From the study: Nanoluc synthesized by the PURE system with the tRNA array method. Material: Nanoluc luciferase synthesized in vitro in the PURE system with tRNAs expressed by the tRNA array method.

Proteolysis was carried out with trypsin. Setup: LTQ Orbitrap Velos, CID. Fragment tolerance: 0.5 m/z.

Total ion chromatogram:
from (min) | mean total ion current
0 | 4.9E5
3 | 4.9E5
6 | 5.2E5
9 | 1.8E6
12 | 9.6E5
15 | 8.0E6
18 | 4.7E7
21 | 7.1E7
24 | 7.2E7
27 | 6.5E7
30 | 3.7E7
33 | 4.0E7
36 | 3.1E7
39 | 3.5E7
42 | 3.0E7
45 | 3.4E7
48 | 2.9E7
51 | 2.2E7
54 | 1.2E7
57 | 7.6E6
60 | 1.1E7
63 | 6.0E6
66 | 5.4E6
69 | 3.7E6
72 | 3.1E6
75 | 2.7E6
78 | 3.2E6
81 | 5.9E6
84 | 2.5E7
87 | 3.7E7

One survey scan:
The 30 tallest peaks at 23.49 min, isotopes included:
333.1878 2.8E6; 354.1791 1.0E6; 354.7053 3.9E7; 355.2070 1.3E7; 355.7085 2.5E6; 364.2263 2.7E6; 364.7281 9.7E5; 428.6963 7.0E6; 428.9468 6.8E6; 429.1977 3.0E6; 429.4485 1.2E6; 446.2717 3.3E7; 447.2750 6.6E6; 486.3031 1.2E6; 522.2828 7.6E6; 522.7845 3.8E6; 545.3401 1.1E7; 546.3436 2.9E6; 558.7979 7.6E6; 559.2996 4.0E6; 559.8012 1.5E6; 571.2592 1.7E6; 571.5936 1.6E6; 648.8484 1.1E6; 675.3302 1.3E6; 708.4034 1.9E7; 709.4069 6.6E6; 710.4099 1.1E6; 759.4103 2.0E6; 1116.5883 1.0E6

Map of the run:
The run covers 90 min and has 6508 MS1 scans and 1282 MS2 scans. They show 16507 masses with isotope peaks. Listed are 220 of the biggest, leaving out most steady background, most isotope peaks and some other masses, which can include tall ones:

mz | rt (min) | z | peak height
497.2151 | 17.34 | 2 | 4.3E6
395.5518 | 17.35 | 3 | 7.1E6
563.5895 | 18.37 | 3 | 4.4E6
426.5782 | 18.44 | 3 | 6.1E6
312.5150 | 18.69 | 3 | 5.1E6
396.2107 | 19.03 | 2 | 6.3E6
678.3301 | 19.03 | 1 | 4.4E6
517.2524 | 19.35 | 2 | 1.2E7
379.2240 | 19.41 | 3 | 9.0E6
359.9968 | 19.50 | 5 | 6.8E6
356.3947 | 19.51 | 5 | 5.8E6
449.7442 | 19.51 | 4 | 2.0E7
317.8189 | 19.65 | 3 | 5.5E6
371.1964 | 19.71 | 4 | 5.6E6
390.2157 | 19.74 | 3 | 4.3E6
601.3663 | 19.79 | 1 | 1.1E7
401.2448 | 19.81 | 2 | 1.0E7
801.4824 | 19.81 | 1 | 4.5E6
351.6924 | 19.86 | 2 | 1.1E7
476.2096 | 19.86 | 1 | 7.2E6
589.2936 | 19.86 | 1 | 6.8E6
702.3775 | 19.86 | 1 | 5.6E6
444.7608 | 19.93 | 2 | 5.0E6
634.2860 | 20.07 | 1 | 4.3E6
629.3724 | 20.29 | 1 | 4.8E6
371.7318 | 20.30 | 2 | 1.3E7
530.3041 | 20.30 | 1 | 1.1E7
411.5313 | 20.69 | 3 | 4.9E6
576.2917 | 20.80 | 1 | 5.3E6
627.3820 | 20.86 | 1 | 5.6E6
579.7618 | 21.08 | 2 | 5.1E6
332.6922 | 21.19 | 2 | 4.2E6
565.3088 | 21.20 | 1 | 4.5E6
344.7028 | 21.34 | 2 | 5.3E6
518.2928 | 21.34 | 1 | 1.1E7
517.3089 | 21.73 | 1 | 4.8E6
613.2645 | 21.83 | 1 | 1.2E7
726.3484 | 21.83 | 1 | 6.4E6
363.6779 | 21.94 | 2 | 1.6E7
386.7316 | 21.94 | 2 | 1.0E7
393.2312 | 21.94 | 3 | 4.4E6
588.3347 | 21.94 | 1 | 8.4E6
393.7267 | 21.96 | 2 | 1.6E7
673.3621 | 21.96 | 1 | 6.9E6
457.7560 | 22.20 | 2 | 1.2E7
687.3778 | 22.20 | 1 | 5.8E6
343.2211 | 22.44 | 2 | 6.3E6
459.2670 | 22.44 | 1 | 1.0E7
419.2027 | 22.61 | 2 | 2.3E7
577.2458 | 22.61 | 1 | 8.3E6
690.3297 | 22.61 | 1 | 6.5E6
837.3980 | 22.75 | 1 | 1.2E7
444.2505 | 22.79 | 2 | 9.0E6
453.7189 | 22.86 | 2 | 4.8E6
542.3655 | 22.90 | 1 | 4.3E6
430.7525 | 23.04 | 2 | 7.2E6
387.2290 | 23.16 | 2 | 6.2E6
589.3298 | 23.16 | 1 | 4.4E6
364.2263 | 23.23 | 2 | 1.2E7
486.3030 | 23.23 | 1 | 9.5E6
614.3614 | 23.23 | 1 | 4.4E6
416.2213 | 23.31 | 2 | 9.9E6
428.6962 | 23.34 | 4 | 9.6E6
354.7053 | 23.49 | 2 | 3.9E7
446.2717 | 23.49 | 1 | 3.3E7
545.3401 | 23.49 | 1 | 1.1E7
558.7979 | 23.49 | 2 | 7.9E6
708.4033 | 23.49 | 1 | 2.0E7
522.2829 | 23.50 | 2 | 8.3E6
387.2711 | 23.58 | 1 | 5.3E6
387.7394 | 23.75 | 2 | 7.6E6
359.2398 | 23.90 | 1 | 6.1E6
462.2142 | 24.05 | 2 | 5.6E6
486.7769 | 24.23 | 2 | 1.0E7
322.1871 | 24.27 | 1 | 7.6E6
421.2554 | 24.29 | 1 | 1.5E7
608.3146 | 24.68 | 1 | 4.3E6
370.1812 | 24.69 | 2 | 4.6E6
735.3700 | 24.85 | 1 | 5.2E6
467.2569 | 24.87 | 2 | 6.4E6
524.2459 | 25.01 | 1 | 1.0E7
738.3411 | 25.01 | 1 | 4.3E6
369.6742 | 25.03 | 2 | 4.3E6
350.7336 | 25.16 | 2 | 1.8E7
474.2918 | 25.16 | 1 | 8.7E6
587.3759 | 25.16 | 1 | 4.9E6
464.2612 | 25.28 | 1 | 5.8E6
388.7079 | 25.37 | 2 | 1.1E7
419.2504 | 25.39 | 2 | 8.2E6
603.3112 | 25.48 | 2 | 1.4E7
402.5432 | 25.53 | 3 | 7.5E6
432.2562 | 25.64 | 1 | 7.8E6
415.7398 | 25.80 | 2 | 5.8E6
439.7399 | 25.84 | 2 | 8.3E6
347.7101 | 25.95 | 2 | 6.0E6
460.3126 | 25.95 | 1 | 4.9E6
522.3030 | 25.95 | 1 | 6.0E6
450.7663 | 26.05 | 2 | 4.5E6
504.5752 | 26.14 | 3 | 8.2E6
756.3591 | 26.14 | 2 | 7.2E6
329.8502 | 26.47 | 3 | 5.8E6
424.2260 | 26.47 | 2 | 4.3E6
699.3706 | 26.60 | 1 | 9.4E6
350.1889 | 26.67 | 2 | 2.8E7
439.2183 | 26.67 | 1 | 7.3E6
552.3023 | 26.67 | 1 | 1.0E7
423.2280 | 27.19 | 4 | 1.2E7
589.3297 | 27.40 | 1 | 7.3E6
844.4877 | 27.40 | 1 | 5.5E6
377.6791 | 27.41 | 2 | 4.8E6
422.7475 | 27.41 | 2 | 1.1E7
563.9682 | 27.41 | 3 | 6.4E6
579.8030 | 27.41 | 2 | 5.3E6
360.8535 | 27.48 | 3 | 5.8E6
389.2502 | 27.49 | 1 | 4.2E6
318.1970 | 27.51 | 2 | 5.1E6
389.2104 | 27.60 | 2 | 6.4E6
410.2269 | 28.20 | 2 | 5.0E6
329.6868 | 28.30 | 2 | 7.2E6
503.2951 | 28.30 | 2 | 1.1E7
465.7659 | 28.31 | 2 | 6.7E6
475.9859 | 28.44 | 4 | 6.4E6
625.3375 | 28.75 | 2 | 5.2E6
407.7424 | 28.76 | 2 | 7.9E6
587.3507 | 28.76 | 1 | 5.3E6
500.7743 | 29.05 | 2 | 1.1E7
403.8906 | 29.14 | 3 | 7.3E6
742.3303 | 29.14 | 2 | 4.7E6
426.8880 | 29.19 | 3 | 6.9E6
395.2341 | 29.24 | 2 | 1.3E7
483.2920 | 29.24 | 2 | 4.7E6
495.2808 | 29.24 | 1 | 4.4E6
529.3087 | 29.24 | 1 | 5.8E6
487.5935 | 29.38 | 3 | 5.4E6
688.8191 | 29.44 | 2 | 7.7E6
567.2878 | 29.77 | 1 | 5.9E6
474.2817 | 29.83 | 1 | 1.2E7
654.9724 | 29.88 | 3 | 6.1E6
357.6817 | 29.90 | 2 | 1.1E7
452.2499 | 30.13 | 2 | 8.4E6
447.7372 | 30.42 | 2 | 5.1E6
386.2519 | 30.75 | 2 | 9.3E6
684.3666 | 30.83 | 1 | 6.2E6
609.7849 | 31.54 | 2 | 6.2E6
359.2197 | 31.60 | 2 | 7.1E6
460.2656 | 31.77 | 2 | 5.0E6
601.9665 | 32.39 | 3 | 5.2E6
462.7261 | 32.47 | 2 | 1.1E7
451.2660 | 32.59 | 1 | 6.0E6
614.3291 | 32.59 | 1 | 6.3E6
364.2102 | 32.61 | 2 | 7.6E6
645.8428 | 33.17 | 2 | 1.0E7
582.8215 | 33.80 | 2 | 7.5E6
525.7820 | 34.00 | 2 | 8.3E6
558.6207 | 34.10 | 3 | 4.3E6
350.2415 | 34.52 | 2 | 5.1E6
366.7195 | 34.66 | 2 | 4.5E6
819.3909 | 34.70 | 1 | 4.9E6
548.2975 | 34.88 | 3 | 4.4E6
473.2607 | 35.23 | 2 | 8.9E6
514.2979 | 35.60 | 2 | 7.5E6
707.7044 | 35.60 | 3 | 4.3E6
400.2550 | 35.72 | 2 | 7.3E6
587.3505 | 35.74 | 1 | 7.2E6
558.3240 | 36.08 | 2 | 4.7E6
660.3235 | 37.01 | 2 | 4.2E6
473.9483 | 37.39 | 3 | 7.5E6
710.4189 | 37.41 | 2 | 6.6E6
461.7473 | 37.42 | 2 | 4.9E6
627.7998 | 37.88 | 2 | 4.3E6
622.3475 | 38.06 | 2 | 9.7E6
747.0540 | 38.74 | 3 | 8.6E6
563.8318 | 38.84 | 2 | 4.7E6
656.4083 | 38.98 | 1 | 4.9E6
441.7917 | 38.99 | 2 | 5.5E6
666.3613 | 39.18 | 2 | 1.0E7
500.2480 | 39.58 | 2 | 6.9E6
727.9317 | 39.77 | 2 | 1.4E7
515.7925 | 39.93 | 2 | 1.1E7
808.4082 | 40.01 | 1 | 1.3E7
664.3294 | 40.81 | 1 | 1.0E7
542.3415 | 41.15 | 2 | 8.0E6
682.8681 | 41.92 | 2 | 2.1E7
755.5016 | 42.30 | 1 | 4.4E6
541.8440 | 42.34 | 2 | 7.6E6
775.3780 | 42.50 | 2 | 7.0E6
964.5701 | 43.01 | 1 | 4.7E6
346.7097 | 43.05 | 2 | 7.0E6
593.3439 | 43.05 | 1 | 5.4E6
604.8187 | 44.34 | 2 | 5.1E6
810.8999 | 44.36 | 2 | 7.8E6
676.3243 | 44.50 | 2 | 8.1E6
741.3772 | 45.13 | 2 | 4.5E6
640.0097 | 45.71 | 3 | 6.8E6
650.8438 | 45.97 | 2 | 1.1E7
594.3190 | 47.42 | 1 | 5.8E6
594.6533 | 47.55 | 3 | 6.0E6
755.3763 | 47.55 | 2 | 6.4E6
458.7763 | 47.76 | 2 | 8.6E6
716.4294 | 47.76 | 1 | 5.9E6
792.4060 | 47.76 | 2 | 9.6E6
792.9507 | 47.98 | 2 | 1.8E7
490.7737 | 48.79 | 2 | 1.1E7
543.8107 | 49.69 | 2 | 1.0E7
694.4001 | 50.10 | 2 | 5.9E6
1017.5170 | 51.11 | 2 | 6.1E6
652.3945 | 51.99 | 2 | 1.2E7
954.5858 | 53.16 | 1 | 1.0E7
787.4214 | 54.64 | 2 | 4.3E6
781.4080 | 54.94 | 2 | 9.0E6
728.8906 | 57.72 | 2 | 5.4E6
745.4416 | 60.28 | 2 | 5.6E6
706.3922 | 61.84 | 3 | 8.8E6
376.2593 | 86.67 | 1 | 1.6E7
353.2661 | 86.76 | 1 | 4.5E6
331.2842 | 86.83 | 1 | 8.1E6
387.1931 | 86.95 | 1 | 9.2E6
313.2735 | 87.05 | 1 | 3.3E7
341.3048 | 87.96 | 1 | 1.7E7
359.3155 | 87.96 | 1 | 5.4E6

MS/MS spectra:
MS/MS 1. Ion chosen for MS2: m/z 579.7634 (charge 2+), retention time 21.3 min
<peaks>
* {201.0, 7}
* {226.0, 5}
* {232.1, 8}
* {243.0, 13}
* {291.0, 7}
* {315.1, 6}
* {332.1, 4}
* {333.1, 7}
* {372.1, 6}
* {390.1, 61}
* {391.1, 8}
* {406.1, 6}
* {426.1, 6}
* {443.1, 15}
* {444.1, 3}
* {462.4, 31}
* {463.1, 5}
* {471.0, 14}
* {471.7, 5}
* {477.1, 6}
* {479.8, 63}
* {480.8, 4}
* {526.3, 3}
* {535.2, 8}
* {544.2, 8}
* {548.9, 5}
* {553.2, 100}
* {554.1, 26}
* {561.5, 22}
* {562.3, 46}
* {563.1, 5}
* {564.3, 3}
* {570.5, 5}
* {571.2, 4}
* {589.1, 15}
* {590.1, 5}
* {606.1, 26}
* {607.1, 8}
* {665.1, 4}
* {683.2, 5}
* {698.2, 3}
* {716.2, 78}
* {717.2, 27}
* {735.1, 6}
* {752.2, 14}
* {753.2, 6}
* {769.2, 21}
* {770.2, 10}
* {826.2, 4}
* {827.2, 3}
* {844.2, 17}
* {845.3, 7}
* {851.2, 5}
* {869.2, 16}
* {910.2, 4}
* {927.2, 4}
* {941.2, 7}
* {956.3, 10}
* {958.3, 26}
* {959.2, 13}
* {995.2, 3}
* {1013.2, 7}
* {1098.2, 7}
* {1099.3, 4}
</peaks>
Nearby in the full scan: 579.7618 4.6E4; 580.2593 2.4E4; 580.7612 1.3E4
Potential peptides:
* AENQYYGTGR - near certain, 99%
Peak annotations: {"b2": 201.0, "y2": 232.1, "y3": 333.1, "y4-H2O": 372.1, "y4": 390.1, "y4 13C": 391.1, "b4-NH3": 426.1, "b4": 443.1, "b4 13C": 444.1, "y8^2": 479.8, "y5-H2O or y9-H2O^2": 535.2, "y9^2": 544.2, "y5": 553.2, "y5 13C": 554.1, "b5-NH3": 589.1, "b5-NH3 13C": 590.1, "b5": 606.1, "b5 13C": 607.1, "y6-H2O": 698.2, "y6": 716.2, "y6 13C": 717.2, "b6-NH3": 752.2, "b6-NH3 13C": 753.2, "b6": 769.2, "b6 13C": 770.2, "b7": 826.2, "y7": 844.2, "y7 13C": 845.3, "b8-NH3": 910.2, "b8": 927.2, "y8-NH3": 941.2, "a9": 956.3, "y8": 958.3, "y8 13C": 959.2}

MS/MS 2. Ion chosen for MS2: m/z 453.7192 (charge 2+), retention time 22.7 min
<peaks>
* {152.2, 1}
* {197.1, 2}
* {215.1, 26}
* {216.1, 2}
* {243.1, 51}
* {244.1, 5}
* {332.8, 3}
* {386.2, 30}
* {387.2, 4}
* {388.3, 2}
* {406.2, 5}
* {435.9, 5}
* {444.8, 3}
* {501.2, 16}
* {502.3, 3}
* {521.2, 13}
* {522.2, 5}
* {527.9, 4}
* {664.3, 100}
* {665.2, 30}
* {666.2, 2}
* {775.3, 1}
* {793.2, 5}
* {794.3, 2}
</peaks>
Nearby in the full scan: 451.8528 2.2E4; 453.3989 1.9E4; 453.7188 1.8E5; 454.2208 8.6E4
Potential peptides:
* LEYDPNR - near certain, 98%
Peak annotations: {"a2": 215.1, "b2": 243.1, "y5^2": 332.8, "y3": 386.2, "y3 13C": 387.2, "b3": 406.2, "parent-H2O^2": 444.8, "y4": 501.2, "y4 13C": 502.3, "b4": 521.2, "b4 13C": 522.2, "y5": 664.3, "y5 13C": 665.2, "y6-H2O": 775.3, "y6": 793.2, "y6 13C": 794.3}

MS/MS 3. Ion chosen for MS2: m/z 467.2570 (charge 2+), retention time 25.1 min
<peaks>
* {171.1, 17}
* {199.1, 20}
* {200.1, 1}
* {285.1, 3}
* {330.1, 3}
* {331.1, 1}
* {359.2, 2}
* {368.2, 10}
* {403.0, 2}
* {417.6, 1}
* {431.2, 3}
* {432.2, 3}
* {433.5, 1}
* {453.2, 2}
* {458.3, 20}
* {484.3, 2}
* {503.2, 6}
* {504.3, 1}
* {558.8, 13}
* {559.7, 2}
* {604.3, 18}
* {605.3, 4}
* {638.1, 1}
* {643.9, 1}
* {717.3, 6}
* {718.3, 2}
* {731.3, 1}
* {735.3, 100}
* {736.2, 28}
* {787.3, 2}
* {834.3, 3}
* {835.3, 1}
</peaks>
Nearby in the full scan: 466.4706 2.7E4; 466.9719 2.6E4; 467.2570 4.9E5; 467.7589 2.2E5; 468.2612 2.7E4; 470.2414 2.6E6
Potential peptides:
* VVMTADAVK - near certain, 99%
Peak annotations: {"a2": 171.1, "b2": 199.1, "b3": 330.1, "y7^2": 368.2, "b4": 431.2, "parent-H2O^2": 458.3, "b5-H2O": 484.3, "y5": 503.2, "y5 13C": 504.3, "y6": 604.3, "y6 13C": 605.3, "y7-H2O": 717.3, "y7": 735.3, "y7 13C": 736.2, "y8": 834.3, "y8 13C": 835.3}

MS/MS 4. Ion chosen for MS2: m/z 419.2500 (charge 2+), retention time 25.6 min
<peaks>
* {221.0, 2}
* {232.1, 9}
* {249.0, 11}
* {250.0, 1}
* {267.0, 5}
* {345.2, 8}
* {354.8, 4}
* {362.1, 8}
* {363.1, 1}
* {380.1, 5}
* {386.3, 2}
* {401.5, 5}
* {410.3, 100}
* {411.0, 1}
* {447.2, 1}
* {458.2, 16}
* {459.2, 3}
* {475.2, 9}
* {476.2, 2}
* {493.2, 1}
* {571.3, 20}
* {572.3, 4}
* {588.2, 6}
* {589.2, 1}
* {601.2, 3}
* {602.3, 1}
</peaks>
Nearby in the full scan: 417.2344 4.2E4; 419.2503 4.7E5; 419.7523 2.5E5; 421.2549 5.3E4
Potential peptides:
* EHILLGR - near certain, 99%
Peak annotations: {"y2": 232.1, "b2-H2O": 249.0, "b2": 267.0, "y3": 345.2, "y6^2": 354.8, "b3-H2O": 362.1, "b3-H2O 13C": 363.1, "b3": 380.1, "parent-H2O^2": 410.3, "y4": 458.2, "y4 13C": 459.2, "b4-H2O": 475.2, "b4-H2O 13C": 476.2, "b4": 493.2, "y5": 571.3, "y5 13C": 572.3, "b5-H2O": 588.2, "b5-H2O 13C": 589.2}

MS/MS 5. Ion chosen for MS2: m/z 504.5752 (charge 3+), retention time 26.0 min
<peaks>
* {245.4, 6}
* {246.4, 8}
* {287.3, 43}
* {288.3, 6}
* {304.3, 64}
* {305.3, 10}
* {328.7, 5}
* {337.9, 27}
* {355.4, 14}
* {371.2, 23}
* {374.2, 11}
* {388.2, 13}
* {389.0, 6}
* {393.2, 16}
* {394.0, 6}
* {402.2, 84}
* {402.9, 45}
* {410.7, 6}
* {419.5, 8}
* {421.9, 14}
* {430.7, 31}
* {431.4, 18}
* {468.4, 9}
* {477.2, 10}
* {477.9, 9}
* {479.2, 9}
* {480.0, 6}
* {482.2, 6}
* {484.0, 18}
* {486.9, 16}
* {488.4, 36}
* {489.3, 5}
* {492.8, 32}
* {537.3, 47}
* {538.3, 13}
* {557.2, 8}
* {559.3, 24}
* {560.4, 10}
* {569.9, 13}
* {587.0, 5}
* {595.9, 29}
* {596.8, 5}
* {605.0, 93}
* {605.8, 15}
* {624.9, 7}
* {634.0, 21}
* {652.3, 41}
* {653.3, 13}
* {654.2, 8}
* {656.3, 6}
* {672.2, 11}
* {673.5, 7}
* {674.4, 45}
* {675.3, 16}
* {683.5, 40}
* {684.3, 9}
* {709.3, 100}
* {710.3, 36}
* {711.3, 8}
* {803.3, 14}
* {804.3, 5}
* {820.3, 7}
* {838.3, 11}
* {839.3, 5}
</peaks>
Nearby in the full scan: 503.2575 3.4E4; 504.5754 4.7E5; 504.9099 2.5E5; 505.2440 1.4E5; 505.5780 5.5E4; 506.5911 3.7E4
Potential peptides:
* FRPGTDEGDYQVK - near certain, 99%
Peak annotations: {"b2": 304.3, "b6-H2O^2": 328.7, "b6^2": 337.9, "y6^2": 355.4, "y3": 374.2, "b7-H2O^2": 393.2, "b7^2": 402.2, "y7-H2O^2": 410.7, "b8-H2O^2": 421.9, "b8^2": 430.7, "y8-H2O^2": 468.4, "y8^2": 477.2, "b9-H2O^2": 479.2, "b9^2": 488.4, "y4": 537.3, "y4 13C": 538.3, "b5": 559.3, "b5 13C": 560.4, "b10^2": 569.9, "y11-H2O^2": 595.9, "y11^2": 605.0, "b11-H2O^2": 624.9, "b11^2": 634.0, "y5": 652.3, "y5 13C": 653.3, "b6-H2O": 656.3, "b6": 674.4, "b6 13C": 675.3, "b12^2": 683.5, "y6": 709.3, "y6 13C": 710.3, "b7": 803.3, "b7 13C": 804.3, "y7": 838.3, "y7 13C": 839.3}

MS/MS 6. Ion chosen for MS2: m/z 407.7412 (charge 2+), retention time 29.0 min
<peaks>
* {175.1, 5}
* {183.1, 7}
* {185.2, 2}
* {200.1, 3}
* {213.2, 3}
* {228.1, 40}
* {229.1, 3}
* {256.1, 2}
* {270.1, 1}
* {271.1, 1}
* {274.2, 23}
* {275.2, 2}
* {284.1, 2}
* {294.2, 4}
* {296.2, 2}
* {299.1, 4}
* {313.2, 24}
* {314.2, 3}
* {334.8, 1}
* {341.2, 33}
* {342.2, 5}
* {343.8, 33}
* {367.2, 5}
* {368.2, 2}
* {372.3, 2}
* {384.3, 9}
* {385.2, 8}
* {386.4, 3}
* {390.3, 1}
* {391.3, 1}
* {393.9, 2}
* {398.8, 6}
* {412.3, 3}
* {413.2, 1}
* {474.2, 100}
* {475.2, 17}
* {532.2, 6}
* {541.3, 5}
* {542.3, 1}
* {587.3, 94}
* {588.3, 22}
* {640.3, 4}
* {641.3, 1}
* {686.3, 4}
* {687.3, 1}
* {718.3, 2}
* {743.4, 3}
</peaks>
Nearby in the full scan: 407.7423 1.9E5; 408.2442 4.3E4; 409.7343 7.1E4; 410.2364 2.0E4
Potential peptides:
* AGVLAEVR - near certain, 99%
Peak annotations: {"y1": 175.1, "a3": 200.1, "b3": 228.1, "y2-H2O": 256.1, "y2": 274.2, "y5^2": 294.2, "a4": 313.2, "b4": 341.2, "y6^2": 343.8, "y7^2": 372.3, "a5": 384.3, "parent-H2O^2": 398.8, "b5": 412.3, "y4": 474.2, "y4 13C": 475.2, "b6": 541.3, "b6 13C": 542.3, "y5": 587.3, "y5 13C": 588.3, "b7": 640.3, "b7 13C": 641.3, "y6": 686.3, "y6 13C": 687.3, "y7": 743.4}

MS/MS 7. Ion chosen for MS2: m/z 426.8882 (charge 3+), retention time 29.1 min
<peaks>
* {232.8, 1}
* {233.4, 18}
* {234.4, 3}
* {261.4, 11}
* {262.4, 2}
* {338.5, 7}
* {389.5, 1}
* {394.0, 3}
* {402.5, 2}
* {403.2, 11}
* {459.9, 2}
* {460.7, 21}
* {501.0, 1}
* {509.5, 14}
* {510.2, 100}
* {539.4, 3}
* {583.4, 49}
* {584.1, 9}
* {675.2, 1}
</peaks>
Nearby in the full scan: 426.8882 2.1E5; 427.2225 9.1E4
Potential peptides:
* IFVDEGPSMKR - near certain, 99%
Peak annotations: {"y4^2 or b2": 261.4, "y6^2": 338.5, "y7-H2O^2": 394.0, "y7^2": 403.2, "y8^2": 460.7, "y9^2": 510.2, "y10^2": 583.4}

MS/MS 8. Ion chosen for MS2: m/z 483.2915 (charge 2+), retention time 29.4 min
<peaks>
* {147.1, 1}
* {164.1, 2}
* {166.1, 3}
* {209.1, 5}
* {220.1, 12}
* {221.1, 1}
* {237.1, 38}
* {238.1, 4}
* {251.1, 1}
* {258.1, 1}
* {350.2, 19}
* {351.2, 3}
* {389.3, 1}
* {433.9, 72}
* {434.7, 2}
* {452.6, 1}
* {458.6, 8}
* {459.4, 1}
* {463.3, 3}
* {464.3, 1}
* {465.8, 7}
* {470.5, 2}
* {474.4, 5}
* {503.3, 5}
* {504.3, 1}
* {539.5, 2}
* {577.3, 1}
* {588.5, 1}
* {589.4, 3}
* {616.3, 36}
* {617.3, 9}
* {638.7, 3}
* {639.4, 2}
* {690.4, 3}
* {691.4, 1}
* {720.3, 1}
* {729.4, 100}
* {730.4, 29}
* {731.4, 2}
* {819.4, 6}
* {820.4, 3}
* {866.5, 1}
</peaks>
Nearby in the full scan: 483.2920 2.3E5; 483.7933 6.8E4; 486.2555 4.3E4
Potential peptides:
* VHIINLEK - near certain, 99%
Peak annotations: {"y1": 147.1, "a2": 209.1, "b2-NH3": 220.1, "b2": 237.1, "b3": 350.2, "b3 13C": 351.2, "y3": 389.3, "y7^2": 433.9, "b4": 463.3, "parent-H2O^2": 474.4, "y4": 503.3, "y4 13C": 504.3, "y5": 616.3, "y5 13C": 617.3, "b6": 690.4, "b6 13C": 691.4, "y6": 729.4, "y6 13C": 730.4, "b7": 819.4, "b7 13C": 820.4}

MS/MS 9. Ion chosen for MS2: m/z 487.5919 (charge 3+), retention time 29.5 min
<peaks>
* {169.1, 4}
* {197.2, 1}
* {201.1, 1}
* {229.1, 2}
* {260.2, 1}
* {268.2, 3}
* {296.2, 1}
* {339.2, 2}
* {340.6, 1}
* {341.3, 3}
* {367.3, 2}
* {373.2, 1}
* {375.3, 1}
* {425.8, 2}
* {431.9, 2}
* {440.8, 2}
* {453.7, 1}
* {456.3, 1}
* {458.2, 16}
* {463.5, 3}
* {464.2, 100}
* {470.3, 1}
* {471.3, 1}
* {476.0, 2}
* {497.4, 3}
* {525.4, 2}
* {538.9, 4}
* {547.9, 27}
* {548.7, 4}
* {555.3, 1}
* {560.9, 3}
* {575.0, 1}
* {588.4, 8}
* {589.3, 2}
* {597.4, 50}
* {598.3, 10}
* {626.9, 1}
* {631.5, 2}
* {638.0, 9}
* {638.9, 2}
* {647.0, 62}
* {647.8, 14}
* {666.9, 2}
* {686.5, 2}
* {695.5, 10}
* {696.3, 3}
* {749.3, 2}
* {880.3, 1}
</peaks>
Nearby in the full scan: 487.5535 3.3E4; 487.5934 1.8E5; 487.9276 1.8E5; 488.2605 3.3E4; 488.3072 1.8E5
Potential peptides:
* APVVTIMGHVDHGK - near certain, 99%
Peak annotations: {"b2": 169.1, "b3": 268.2, "y3": 341.3, "b4": 367.3, "y8^2": 440.8, "y13-H2O^3": 458.2, "y13^3": 464.2, "y9^2": 497.4, "y10-H2O^2": 538.9, "y10^2": 547.9, "b11^2": 560.9, "y11-H2O^2": 588.4, "y11^2": 597.4, "y12-H2O^2": 638.0, "y12^2": 647.0, "y13^2": 695.5}

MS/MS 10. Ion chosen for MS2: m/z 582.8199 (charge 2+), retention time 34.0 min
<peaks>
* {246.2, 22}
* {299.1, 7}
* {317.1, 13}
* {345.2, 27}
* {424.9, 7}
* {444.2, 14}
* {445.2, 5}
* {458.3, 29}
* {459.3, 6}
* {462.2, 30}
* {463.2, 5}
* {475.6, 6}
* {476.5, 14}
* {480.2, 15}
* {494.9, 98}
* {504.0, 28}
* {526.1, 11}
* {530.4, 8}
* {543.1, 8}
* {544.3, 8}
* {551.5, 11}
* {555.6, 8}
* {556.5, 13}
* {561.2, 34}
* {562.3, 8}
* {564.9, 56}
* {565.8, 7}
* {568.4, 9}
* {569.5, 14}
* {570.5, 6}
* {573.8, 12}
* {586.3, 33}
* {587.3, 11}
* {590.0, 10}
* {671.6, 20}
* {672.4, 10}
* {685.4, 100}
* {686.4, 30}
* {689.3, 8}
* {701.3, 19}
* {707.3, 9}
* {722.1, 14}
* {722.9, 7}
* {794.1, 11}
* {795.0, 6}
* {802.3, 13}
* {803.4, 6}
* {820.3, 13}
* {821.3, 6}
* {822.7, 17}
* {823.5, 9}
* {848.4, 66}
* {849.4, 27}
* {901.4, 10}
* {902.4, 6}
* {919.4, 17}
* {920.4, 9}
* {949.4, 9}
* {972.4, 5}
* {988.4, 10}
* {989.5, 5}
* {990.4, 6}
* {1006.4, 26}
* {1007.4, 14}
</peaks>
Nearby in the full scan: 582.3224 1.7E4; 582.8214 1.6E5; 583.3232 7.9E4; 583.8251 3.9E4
Potential peptides:
* SAGTYVQIVAR - near certain, 99%
Peak annotations: {"y2": 246.2, "b4-H2O": 299.1, "b4": 317.1, "y3": 345.2, "y7^2": 424.9, "y4": 458.3, "y4 13C": 459.3, "b5-H2O": 462.2, "b5": 480.2, "y9-H2O^2": 494.9, "y9^2": 504.0, "b6-H2O": 561.2, "parent-H2O^2": 573.8, "y5": 586.3, "y5 13C": 587.3, "y6": 685.4, "y6 13C": 686.4, "b7-H2O": 689.3, "b7": 707.3, "b8-H2O": 802.3, "b8": 820.3, "b8 13C": 821.3, "y7": 848.4, "y7 13C": 849.4, "b9-H2O": 901.4, "b9": 919.4, "b9 13C": 920.4, "y8": 949.4, "b10-H2O": 972.4, "b10": 990.4, "y9": 1006.4, "y9 13C": 1007.4}

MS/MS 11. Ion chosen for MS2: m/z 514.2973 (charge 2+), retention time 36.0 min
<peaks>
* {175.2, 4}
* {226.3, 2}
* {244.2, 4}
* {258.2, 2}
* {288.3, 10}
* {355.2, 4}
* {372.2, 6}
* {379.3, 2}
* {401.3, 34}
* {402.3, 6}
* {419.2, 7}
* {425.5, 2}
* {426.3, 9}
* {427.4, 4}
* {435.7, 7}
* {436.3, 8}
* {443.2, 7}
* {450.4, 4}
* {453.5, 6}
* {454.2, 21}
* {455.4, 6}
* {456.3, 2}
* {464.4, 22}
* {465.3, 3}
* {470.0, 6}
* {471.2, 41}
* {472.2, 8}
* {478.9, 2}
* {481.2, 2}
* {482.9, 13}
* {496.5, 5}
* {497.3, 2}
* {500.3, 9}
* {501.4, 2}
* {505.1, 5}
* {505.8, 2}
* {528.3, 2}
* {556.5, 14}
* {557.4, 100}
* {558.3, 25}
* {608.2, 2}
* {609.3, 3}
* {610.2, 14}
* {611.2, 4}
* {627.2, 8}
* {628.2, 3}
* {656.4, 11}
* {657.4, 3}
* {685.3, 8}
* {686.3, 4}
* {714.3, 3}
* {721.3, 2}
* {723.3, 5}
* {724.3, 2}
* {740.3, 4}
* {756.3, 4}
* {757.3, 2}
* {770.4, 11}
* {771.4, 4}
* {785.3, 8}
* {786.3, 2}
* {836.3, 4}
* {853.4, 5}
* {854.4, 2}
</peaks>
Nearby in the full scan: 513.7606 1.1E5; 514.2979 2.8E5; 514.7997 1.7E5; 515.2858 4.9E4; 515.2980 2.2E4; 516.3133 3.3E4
Potential peptides:
* AGENVGVLLR - near certain, 99%
Peak annotations: {"y1": 175.2, "b3": 258.2, "y2": 288.3, "b4-NH3": 355.2, "b4": 372.2, "y3": 401.3, "y3 13C": 402.3, "a5": 443.2, "b5-NH3": 454.2, "b5-NH3 13C": 455.4, "b5": 471.2, "b5 13C": 472.2, "y4": 500.3, "y4 13C": 501.4, "b6": 528.3, "y5": 557.4, "y5 13C": 558.3, "b7-H2O": 609.3, "b7-NH3": 610.2, "b7-NH3 13C": 611.2, "b7": 627.2, "b7 13C": 628.2, "y6": 656.4, "y6 13C": 657.4, "b8-NH3": 723.3, "b8-NH3 13C": 724.3, "b8": 740.3, "y7": 770.4, "y7 13C": 771.4, "b9-NH3": 836.3, "b9": 853.4, "b9 13C": 854.4}

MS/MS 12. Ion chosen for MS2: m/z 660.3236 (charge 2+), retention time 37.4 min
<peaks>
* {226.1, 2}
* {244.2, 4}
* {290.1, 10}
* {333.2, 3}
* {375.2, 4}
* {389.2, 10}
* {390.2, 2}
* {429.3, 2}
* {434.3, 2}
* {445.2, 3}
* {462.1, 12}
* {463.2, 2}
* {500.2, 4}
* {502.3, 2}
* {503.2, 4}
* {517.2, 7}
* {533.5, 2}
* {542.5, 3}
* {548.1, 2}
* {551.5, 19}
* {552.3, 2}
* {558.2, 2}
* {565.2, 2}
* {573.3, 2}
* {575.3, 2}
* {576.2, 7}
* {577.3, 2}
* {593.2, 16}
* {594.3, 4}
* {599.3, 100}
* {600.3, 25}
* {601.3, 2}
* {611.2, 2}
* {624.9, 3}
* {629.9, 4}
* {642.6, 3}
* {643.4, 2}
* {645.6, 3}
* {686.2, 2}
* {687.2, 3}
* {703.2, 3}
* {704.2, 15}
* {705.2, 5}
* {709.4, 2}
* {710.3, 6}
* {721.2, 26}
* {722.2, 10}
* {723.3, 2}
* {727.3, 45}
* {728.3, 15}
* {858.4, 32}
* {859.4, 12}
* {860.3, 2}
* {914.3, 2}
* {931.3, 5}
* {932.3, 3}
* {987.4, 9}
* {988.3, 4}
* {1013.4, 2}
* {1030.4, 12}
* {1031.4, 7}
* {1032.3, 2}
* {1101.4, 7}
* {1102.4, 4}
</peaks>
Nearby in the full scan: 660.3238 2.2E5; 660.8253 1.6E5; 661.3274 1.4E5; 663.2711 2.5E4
Potential peptides:
* AFNEMQPIVDR - near certain, 99%
Peak annotations: {"y2": 290.1, "b3": 333.2, "y3": 389.2, "y3 13C": 390.2, "b4-NH3": 445.2, "b4": 462.1, "b4 13C": 463.2, "y4": 502.3, "y9^2": 551.5, "b5-H2O": 575.3, "b5-NH3": 576.2, "b5-NH3 13C": 577.3, "b5": 593.2, "b5 13C": 594.3, "y5": 599.3, "y5 13C": 600.3, "y10^2": 624.9, "b6-H2O": 703.2, "b6-NH3": 704.2, "b6-NH3 13C": 705.2, "y6-H2O": 709.4, "y6-NH3": 710.3, "b6": 721.2, "b6 13C": 722.2, "y6": 727.3, "y6 13C": 728.3, "y7": 858.4, "y7 13C": 859.4, "b8-NH3": 914.3, "b8": 931.3, "b8 13C": 932.3, "y8": 987.4, "y8 13C": 988.3, "b9-NH3": 1013.4, "b9": 1030.4, "b9 13C": 1031.4, "y9": 1101.4, "y9 13C": 1102.4}

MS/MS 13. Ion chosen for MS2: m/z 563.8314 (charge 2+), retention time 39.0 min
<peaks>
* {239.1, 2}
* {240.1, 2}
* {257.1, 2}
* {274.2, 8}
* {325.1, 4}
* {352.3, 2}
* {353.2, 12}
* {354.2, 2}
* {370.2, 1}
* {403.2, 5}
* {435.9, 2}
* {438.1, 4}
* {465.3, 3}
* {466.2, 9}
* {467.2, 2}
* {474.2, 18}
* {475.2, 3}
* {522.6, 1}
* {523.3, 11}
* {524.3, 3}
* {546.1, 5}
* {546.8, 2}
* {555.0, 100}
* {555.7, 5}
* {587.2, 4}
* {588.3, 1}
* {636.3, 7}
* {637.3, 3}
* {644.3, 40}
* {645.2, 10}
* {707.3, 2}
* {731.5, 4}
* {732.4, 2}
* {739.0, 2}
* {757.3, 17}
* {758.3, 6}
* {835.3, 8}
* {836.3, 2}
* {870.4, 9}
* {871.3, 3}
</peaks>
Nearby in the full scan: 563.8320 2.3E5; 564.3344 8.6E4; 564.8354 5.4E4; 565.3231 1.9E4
Potential peptides:
* QQIIGLAEVR - near certain, 99%
Peak annotations: {"b2-H2O": 239.1, "y2": 274.2, "b3-H2O": 352.3, "b3-NH3": 353.2, "b3-NH3 13C": 354.2, "y3": 403.2, "b4-H2O": 465.3, "b4-NH3": 466.2, "b4-NH3 13C": 467.2, "y4": 474.2, "y4 13C": 475.2, "b5-NH3": 523.3, "b5-NH3 13C": 524.3, "parent-H2O^2": 555.0, "y5": 587.2, "y5 13C": 588.3, "b6-NH3": 636.3, "b6-NH3 13C": 637.3, "y6": 644.3, "y6 13C": 645.2, "b7-NH3": 707.3, "y7": 757.3, "y7 13C": 758.3, "b8-H2O": 835.3, "y8": 870.4, "y8 13C": 871.3}

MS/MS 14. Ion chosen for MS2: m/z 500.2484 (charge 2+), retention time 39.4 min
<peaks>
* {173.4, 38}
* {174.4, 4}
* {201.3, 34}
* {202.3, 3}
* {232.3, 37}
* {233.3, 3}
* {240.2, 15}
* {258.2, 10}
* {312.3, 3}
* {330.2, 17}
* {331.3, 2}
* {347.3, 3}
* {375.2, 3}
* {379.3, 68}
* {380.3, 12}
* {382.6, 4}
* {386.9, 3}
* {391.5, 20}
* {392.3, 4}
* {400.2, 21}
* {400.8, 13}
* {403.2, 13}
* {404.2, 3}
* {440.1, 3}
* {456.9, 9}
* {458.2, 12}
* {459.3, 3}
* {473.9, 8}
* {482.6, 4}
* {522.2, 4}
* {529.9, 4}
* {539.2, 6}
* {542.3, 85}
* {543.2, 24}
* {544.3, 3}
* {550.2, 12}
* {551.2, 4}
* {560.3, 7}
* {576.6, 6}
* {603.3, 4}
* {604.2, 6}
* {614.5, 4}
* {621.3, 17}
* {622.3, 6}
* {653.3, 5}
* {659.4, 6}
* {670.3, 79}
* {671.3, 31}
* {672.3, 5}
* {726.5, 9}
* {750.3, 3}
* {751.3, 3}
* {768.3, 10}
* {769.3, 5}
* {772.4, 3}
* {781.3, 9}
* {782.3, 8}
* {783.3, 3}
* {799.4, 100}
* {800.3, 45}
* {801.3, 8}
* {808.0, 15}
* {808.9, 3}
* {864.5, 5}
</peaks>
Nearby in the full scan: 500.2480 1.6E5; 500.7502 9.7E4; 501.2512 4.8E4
Potential peptides:
* SLEQYFGR - near certain, 99%
Peak annotations: {"b2": 201.3, "y2": 232.3, "b3-H2O": 312.3, "b3": 330.2, "y3": 379.3, "y3 13C": 380.3, "y6^2": 400.2, "b4-H2O": 440.1, "y7^2": 456.9, "b4": 458.2, "b4 13C": 459.3, "y4": 542.3, "y4 13C": 543.2, "b5-H2O": 603.3, "b5-NH3": 604.2, "b5": 621.3, "b5 13C": 622.3, "y5-NH3": 653.3, "y5": 670.3, "y5 13C": 671.3, "b6-H2O": 750.3, "b6": 768.3, "b6 13C": 769.3, "y6-H2O": 781.3, "y6": 799.4, "y6 13C": 800.3}

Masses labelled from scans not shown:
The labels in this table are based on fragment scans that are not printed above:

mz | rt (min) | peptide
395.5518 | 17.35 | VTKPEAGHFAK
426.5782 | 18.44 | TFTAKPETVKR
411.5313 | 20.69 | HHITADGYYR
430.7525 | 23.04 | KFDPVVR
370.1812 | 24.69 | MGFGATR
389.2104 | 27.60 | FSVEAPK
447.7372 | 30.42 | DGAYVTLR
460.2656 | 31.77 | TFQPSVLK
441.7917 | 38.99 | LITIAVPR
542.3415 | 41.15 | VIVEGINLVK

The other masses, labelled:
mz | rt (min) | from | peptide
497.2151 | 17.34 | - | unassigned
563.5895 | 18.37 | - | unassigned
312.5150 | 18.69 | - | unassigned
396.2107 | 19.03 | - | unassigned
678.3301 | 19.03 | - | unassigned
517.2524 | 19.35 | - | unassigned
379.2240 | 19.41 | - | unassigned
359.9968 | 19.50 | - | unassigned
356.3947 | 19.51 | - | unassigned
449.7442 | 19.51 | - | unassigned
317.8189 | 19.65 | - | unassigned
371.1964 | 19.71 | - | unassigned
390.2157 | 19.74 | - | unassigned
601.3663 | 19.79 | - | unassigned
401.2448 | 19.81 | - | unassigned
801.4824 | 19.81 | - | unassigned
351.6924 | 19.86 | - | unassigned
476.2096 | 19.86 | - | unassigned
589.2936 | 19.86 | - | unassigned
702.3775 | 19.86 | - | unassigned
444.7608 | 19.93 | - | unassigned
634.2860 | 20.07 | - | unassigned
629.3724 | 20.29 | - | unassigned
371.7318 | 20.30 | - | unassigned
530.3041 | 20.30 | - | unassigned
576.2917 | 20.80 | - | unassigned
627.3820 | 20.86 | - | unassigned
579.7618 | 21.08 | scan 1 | AENQYYGTGR
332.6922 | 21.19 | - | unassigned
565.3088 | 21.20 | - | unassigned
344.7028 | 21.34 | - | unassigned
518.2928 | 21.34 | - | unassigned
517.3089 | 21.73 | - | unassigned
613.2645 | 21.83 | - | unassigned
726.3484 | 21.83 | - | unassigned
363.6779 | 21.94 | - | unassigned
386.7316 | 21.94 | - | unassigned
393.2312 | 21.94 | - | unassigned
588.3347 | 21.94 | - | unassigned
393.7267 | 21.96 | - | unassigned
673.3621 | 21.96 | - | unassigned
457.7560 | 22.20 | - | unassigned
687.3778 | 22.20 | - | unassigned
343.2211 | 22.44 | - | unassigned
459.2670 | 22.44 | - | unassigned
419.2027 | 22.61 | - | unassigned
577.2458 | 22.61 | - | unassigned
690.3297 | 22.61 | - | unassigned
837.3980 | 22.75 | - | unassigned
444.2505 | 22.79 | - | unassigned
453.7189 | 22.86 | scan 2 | LEYDPNR
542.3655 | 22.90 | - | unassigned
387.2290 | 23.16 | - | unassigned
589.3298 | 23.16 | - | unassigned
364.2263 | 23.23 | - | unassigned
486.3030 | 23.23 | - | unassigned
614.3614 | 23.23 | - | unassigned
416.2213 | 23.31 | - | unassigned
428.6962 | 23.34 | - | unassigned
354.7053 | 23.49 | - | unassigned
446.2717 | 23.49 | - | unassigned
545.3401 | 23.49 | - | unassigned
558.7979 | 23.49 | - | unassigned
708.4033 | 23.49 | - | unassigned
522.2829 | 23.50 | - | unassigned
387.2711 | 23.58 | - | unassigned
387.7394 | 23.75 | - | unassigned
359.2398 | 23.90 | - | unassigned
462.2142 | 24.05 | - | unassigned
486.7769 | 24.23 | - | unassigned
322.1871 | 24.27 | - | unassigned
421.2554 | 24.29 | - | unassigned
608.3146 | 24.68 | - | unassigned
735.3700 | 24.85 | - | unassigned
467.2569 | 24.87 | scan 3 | VVMTADAVK
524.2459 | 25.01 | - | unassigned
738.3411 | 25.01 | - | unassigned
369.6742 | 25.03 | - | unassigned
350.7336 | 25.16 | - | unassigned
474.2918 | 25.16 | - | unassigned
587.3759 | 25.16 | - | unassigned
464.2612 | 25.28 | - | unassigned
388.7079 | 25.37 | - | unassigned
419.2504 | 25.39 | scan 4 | EHILLGR
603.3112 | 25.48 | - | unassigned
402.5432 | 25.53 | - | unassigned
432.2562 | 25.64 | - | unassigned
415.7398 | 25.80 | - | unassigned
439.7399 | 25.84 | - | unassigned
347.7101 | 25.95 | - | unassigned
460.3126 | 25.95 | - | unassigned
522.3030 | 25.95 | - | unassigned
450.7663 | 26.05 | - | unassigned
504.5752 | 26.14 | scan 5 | FRPGTDEGDYQVK
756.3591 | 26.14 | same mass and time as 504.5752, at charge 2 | FRPGTDEGDYQVK
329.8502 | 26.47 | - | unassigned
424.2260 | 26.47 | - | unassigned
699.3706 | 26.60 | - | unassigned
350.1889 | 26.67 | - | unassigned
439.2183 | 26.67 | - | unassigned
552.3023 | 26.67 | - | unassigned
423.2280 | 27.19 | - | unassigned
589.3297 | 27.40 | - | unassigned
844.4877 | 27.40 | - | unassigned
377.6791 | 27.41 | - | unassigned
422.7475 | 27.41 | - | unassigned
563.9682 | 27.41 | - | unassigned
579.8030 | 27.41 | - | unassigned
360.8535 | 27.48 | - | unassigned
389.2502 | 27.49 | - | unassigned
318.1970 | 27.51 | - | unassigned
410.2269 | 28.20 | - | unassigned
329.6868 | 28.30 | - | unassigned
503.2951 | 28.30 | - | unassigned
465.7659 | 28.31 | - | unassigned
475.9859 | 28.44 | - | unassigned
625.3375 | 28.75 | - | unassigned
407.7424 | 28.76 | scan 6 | AGVLAEVR
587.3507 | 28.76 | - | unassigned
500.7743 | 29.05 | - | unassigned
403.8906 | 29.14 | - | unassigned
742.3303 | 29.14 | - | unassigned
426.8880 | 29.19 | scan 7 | IFVDEGPSMKR
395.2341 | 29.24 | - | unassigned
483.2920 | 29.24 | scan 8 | VHIINLEK
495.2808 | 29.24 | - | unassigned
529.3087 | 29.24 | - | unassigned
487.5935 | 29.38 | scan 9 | APVVTIMGHVDHGK
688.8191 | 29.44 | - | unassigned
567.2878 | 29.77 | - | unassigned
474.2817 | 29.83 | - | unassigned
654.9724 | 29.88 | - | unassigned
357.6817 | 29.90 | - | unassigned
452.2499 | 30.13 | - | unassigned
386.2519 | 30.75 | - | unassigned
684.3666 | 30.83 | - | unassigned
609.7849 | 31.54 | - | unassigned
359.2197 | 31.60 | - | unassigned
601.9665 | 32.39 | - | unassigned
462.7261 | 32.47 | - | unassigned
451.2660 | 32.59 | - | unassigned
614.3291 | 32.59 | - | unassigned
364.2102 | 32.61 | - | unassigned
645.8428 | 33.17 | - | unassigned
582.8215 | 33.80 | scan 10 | SAGTYVQIVAR
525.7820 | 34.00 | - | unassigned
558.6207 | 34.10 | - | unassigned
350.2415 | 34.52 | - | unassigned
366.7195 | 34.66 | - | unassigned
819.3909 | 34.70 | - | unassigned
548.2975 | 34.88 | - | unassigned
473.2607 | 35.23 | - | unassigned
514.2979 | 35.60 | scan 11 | AGENVGVLLR
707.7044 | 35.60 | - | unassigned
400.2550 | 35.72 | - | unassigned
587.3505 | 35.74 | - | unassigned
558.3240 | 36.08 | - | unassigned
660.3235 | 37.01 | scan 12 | AFNEMQPIVDR
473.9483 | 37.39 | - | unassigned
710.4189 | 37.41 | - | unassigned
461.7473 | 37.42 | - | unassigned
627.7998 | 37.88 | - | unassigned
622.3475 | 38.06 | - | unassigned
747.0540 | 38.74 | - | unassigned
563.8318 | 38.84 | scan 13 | QQIIGLAEVR
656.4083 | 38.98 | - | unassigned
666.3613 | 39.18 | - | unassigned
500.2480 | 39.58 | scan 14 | SLEQYFGR
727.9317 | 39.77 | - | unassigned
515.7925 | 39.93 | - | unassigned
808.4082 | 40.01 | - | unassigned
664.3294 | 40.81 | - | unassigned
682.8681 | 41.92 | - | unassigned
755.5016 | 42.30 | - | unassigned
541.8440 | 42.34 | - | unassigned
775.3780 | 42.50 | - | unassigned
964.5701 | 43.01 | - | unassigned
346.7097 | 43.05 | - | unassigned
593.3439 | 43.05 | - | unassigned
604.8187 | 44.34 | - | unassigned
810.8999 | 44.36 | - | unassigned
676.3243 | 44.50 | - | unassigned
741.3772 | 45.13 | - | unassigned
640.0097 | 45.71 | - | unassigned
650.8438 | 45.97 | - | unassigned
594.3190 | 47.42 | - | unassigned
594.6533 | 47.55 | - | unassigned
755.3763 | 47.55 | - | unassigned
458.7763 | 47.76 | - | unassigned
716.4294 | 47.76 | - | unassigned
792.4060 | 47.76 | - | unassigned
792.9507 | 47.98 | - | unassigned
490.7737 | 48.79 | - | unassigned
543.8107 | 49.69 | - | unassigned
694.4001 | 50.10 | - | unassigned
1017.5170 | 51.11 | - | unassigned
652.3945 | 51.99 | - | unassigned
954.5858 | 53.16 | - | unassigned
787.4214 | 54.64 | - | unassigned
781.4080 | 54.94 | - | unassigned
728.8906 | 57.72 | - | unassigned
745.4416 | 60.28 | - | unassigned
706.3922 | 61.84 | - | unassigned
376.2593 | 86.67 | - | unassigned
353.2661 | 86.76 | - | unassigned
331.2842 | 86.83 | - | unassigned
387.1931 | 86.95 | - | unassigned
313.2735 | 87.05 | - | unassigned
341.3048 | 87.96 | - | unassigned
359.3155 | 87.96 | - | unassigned